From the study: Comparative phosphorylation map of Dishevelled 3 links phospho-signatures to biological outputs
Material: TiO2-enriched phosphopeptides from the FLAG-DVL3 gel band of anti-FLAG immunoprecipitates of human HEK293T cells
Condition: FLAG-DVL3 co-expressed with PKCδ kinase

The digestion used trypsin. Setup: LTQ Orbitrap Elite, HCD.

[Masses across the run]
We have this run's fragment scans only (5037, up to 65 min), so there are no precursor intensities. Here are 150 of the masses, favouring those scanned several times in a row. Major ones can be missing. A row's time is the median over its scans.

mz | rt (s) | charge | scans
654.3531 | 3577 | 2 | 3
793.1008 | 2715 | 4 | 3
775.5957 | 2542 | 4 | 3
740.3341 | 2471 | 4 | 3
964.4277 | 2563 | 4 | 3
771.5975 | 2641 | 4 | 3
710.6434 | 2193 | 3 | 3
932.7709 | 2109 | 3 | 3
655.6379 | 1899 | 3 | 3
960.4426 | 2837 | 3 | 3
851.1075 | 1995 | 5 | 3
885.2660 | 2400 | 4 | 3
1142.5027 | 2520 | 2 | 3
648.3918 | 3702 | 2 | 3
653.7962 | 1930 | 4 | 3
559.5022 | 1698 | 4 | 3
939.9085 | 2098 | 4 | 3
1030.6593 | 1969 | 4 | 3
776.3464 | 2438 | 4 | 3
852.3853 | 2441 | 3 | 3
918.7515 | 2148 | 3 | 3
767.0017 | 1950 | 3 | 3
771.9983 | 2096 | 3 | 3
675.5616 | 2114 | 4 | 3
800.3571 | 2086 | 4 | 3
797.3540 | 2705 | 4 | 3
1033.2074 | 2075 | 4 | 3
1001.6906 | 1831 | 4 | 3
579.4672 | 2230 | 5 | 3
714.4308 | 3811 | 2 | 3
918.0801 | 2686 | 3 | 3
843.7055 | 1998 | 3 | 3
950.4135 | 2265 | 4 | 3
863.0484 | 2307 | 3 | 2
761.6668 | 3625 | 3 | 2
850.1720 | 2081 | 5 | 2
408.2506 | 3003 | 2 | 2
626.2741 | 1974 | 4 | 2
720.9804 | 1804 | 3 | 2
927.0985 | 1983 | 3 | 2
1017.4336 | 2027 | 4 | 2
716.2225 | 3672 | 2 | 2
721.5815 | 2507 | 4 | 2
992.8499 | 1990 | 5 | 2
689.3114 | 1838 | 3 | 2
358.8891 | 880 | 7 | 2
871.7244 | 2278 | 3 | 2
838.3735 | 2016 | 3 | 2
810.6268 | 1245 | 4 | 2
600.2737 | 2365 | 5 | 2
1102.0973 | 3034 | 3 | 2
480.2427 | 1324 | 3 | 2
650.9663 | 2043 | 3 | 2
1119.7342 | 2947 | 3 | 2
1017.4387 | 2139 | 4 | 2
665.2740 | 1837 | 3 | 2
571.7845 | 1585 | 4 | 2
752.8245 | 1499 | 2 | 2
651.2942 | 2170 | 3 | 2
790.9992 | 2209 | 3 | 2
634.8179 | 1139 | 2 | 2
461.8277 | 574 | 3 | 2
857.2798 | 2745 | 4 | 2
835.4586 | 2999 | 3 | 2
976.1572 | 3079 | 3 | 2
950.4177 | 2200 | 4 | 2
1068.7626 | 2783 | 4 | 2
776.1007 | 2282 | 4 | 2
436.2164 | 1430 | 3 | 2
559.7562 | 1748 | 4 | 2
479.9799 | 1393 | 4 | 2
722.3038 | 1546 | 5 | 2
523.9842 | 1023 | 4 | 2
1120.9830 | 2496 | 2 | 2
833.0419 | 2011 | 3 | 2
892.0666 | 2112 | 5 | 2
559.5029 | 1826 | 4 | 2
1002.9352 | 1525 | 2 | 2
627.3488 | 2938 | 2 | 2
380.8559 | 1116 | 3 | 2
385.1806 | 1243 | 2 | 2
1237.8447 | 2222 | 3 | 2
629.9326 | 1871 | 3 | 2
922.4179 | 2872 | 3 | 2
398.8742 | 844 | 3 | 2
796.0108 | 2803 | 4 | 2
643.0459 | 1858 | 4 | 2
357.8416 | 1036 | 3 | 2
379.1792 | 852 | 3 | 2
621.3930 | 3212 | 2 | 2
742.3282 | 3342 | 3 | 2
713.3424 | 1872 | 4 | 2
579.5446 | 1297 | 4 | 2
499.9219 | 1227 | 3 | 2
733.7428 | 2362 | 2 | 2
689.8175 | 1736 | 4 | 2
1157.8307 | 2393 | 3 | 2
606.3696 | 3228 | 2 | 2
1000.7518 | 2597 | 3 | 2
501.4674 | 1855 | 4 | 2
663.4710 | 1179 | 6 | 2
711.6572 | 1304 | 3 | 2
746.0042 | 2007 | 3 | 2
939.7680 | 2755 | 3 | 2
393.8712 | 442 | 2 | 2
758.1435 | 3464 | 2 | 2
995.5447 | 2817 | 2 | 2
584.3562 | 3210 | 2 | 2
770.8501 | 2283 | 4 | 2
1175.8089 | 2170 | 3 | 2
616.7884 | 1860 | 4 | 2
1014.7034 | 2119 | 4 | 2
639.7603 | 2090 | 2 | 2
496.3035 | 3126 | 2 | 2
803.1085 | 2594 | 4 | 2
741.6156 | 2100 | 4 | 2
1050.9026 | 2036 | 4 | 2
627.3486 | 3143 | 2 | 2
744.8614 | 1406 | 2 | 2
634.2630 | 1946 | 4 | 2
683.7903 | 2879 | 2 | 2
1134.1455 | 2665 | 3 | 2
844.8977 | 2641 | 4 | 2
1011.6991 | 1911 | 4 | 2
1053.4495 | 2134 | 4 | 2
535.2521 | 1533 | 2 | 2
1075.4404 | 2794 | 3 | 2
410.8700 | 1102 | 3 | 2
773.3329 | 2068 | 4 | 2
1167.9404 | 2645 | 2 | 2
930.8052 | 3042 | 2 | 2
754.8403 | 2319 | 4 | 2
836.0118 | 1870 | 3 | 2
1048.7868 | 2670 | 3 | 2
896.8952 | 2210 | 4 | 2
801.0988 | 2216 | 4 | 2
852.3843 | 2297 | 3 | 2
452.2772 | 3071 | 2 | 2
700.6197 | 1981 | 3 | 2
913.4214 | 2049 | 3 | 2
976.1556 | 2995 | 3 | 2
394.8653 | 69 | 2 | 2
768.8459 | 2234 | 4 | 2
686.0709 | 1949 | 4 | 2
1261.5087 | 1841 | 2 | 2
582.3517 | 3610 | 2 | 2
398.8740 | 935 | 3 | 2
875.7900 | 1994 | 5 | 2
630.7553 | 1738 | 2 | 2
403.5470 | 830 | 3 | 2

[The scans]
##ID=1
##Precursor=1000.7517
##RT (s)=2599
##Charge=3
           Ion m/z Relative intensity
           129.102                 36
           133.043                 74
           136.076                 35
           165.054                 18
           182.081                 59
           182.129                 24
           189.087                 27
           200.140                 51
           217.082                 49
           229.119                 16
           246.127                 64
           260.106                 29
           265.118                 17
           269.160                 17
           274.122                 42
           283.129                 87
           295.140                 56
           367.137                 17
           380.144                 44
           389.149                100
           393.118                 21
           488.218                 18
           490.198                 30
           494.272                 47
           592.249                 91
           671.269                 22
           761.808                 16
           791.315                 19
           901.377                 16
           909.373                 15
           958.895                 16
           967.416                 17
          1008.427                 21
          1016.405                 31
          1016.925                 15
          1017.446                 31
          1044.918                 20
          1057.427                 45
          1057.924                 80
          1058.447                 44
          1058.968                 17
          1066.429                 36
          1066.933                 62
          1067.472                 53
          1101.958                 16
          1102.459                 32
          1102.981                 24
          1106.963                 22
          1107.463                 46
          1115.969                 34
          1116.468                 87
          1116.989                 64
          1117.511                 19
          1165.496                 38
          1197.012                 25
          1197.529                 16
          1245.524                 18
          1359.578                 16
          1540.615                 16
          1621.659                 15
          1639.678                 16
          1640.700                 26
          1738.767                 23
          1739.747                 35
Labelled peaks:
- 182.081: y1
- 283.129: y2
- 671.269: y5
- 200.140: b2
- 367.137: b3
- 592.249: b5
- 1066.429: b18^2
- 1115.969: b19^2
- 1165.496: b20^2
- 1245.524: b21^2
- 1359.578: b23^2
- 265.118: y2-H2O
- 380.144: y3-H2O
- 1067.472: y9-H2O
- 182.129: b2-H2O
- 269.160: b3-H3PO4
- 494.272: b5-H3PO4
- 1017.446: b18-H3PO4^2
- 1057.427: b18-H2O^2
- 1057.924: b18-NH3^2
- 1106.963: b19-H2O^2
- 189.087: internal-DT-CO
- 217.082: internal-DT
- 229.119: internal-VE
- 246.127: internal-C[Carbamidomethyl]L-CO
- 260.106: internal-VC[Carbamidomethyl]
- 274.122: internal-C[Carbamidomethyl]L
- 389.149: internal-C[Carbamidomethyl]LD
- 393.118: internal-S[Phospho]PQ
- 488.218: internal-VC[Carbamidomethyl]LD
- 490.198: internal-C[Carbamidomethyl]LDT
- 133.043: immonium C(cam)
- 136.076: immonium Y
- 1066.933: b18^2 isotope
- 1107.463: b19-H2O^2 isotope
- 1116.468: b19^2 isotope
Proposed sequence: AKS[Phospho]PQPPVEEEDEHFDDTVVC[Carbamidomethyl]LDTY, 90%

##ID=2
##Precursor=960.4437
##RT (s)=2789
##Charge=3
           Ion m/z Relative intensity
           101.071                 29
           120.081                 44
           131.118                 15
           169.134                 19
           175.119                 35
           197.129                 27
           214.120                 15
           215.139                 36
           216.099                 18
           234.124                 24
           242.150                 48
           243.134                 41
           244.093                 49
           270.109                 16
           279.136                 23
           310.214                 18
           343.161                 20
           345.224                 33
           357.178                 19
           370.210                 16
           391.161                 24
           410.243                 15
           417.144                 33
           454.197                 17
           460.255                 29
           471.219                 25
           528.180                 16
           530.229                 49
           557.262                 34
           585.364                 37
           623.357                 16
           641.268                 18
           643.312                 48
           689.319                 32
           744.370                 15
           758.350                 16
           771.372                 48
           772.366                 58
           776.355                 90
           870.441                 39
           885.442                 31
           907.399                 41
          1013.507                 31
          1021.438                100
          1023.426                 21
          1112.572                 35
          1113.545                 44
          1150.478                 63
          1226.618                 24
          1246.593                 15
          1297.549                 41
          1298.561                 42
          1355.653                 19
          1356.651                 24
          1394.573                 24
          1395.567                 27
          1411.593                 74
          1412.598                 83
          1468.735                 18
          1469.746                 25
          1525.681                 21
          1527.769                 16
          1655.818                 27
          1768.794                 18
Labelled peaks:
- 175.119: y1
- 345.224: y3
- 460.255: y4
- 689.319: y6
- 776.355: y7
- 907.399: y8
- 454.197: y8^2
- 1021.438: y9
- 1150.478: y10
- 1297.549: y11
- 1411.593: y12
- 243.134: b2
- 772.366: b7
- 885.442: b8
- 1013.507: b9
- 1112.572: b10
- 1226.618: b11
- 1355.653: b12
- 1468.735: b13
- 557.262: y5-H2O
- 279.136: y5-H2O^2
- 758.350: y7-H2O
- 1394.573: y12-NH3
- 641.268: b6-H2O
- 215.139: a2
- 214.120: internal-VN
- 216.099: internal-NE-CO
- 242.150: internal-LQ
- 244.093: internal-NE
- 270.109: internal-PGD
- 343.161: internal-VNE
- 357.178: internal-NEI
- 391.161: internal-NFE
- 417.144: internal-PGDM[Oxidation]
- 471.219: internal-QVNE
- 530.229: internal-PGDM[Oxidation]L
- 643.312: internal-PGDM[Oxidation]LL
- 101.071: immonium Q
- 120.081: immonium F
- 1298.561: y11 isotope
- 1356.651: b12 isotope
- 1395.567: y12-NH3 isotope
- 1412.598: y12 isotope
- 1469.746: b13 isotope
Proposed sequence: IEPGDM[Oxidation]LLQVNEINFENMSNDDAVR, 98%

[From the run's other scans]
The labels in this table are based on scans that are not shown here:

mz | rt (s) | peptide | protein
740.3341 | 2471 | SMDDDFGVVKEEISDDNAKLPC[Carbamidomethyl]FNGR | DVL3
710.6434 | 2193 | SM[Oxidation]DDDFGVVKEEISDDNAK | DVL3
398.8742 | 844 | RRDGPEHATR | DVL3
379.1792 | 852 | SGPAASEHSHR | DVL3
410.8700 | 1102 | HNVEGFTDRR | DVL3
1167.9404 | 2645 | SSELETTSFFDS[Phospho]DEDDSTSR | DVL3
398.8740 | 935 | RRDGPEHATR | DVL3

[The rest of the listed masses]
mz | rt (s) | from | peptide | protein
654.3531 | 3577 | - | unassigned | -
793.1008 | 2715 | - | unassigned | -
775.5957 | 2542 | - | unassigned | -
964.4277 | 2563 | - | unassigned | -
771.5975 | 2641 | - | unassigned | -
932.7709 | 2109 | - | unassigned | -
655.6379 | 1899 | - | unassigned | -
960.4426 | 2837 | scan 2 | IEPGDM[Oxidation]LLQVNEINFENMSNDDAVR | DVL3
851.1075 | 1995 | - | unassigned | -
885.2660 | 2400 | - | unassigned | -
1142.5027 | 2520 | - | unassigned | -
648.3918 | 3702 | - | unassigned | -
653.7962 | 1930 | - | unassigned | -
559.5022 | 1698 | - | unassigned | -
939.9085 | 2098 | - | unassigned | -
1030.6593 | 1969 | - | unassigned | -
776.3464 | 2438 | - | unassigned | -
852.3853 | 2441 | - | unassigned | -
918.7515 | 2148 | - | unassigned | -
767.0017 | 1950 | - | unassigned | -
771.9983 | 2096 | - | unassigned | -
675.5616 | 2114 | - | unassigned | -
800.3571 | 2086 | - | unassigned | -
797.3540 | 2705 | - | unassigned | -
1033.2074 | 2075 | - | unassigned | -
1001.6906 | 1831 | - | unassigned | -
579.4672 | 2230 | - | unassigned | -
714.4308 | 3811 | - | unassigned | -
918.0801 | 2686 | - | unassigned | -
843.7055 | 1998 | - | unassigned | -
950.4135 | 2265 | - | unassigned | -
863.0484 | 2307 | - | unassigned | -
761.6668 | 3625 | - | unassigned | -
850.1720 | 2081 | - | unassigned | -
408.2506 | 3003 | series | probably a PEG-type polymer or detergent, in a series 44.026 Da apart in neutral mass | -
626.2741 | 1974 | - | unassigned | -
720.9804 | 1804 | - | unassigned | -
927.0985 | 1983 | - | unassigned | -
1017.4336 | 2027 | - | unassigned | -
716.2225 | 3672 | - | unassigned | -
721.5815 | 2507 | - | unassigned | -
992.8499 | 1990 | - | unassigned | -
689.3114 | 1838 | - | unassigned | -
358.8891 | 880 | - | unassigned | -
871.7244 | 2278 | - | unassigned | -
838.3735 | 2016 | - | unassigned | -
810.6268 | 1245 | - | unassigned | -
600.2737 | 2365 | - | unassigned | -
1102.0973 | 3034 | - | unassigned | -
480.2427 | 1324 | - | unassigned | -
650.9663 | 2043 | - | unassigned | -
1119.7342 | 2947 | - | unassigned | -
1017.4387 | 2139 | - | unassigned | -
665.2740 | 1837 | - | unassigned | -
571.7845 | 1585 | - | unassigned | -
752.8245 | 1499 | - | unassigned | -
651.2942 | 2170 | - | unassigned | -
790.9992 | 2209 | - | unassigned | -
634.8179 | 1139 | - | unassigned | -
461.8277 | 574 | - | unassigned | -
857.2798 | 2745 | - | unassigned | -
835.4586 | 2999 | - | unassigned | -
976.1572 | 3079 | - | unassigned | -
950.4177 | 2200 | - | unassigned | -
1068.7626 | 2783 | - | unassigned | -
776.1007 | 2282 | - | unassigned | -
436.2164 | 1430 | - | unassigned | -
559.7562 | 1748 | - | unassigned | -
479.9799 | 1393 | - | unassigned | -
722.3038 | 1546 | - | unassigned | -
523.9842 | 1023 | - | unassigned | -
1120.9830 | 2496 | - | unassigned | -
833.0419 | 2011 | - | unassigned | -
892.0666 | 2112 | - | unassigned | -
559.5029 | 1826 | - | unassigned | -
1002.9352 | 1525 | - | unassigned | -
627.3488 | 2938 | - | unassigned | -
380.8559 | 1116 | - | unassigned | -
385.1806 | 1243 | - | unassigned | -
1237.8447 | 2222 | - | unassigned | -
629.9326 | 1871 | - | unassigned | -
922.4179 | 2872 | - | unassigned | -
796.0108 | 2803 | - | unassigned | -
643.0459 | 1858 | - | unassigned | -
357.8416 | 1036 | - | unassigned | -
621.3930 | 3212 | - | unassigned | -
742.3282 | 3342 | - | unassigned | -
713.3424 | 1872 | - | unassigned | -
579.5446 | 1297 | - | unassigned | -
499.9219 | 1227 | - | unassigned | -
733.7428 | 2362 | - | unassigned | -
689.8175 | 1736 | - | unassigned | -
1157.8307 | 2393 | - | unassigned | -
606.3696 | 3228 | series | probably a PEG-type polymer or detergent, in a series 44.026 Da apart in neutral mass | -
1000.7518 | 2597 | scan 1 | AKS[Phospho]PQPPVEEEDEHFDDTVVC[Carbamidomethyl]LDTY | HNRNPU
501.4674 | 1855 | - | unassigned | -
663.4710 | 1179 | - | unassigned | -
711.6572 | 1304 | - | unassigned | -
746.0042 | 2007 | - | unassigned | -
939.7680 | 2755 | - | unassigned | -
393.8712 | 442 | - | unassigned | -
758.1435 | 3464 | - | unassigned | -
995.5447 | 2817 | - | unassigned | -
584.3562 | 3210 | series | probably a PEG-type polymer or detergent, in a series 44.026 Da apart in neutral mass | -
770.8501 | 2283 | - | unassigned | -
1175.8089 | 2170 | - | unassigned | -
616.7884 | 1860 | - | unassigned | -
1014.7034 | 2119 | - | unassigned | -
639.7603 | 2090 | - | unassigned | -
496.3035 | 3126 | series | probably a PEG-type polymer or detergent, in a series 44.026 Da apart in neutral mass | -
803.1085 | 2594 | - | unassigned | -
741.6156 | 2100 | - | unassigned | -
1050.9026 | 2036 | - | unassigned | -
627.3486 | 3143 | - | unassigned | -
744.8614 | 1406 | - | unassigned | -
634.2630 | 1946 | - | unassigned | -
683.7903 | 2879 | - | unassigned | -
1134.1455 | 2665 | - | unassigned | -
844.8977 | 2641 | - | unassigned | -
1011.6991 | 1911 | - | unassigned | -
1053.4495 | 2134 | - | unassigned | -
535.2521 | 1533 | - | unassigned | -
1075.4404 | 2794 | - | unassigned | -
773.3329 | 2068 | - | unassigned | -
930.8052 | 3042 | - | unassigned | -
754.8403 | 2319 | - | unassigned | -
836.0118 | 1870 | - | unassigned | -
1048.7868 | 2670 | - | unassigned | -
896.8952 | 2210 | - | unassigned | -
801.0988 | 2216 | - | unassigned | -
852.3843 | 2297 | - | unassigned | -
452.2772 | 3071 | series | probably a PEG-type polymer or detergent, in a series 44.026 Da apart in neutral mass | -
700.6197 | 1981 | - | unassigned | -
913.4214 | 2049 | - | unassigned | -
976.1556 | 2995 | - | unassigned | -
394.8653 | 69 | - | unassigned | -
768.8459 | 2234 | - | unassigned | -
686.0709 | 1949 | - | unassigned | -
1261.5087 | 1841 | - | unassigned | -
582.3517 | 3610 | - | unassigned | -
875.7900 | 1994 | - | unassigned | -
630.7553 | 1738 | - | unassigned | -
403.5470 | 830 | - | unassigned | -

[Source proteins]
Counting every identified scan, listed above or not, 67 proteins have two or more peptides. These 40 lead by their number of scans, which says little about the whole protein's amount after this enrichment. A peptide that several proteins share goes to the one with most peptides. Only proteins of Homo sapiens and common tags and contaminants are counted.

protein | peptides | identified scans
Segment polarity protein dishevelled homolog DVL-3 (DVL3, Q92997) | 55 | 220
Protein kinase C delta type (PRKCD, Q05655) | 10 | 12
Chymotrypsinogen A (P00766, Bos taurus), a common contaminant | 10 | 11
Heat shock protein HSP 90-beta (HSP90AB1, P08238) | 9 | 11
Keratin, type II cytoskeletal 1 (KRT1, P04264), a common contaminant | 9 | 9
Keratin, type I cytoskeletal 9 (KRT9, P35527), a common contaminant | 7 | 8
RNA cytosine C(5)-methyltransferase NSUN2 (NSUN2, Q08J23) | 7 | 8
Heterogeneous nuclear ribonucleoprotein U-like protein 1 (HNRNPUL1, Q9BUJ2) | 7 | 7
DNA replication licensing factor MCM7 (MCM7, P33993) | 5 | 7
Heterogeneous nuclear ribonucleoprotein U (HNRNPU, Q00839) | 4 | 6
Calnexin (CANX, P27824) | 4 | 6
Nucleolar RNA helicase 2 (DDX21, Q9NR30) | 4 | 6
DNA replication licensing factor MCM3 (MCM3, P25205) | 5 | 5
Neutral alpha-glucosidase AB (GANAB, Q14697) | 5 | 5
X-ray repair cross-complementing protein 5 (XRCC5, P13010) | 5 | 5
Keratin, type I cytoskeletal 10 (KRT10, P13645), a common contaminant | 5 | 5
Keratin, type II cytoskeletal 2 epidermal (KRT2, P35908), a common contaminant | 5 | 5
Matrin-3 (MATR3, P43243) | 5 | 5
Trypsin (P00761, Sus scrofa), a common contaminant | 5 | 5
Transcription intermediary factor 1-beta (TRIM28, Q13263) | 4 | 5
N-alpha-acetyltransferase 15, NatA auxiliary subunit (NAA15, Q9BXJ9) | 3 | 5
Pre-mRNA-processing factor 6 (PRPF6, O94906) | 4 | 4
Serrate RNA effector molecule homolog (SRRT, Q9BXP5) | 4 | 4
YTH domain-containing protein 1 (YTHDC1, Q96MU7) | 4 | 4
General transcription factor 3C polypeptide 3 (GTF3C3, Q9Y5Q9) | 3 | 4
La-related protein 4 (LARP4, Q71RC2) | 2 | 4
LIM domain and actin-binding protein 1 (LIMA1, Q9UHB6) | 3 | 3
RNA-binding protein 15 (RBM15, Q96T37) | 3 | 3
DNA replication licensing factor MCM2 (MCM2, P49736) | 3 | 3
Calmodulin-like protein 5 (CALML5, Q9NZT1), a common contaminant | 3 | 3
Coiled-coil domain-containing protein 8 (CCDC8, Q9H0W5) | 3 | 3
Segment polarity protein dishevelled homolog DVL-2 (DVL2, O14641) | 3 | 3
RNA-binding protein FUS (FUS, P35637) | 3 | 3
ATP-citrate synthase (ACLY, P53396) | 3 | 3
26S proteasome non-ATPase regulatory subunit 2 (PSMD2, Q13200) | 3 | 3
E3 ubiquitin-protein ligase BRE1A (RNF20, Q5VTR2) | 3 | 3
Dermcidin (DCD, P81605), a common contaminant | 3 | 3
Monocarboxylate transporter 1 (SLC16A1, P53985) | 3 | 3
Heat shock 70 kDa protein 4 (HSPA4, P34932) | 3 | 3
Coatomer subunit beta' (COPB2, P35606) | 2 | 3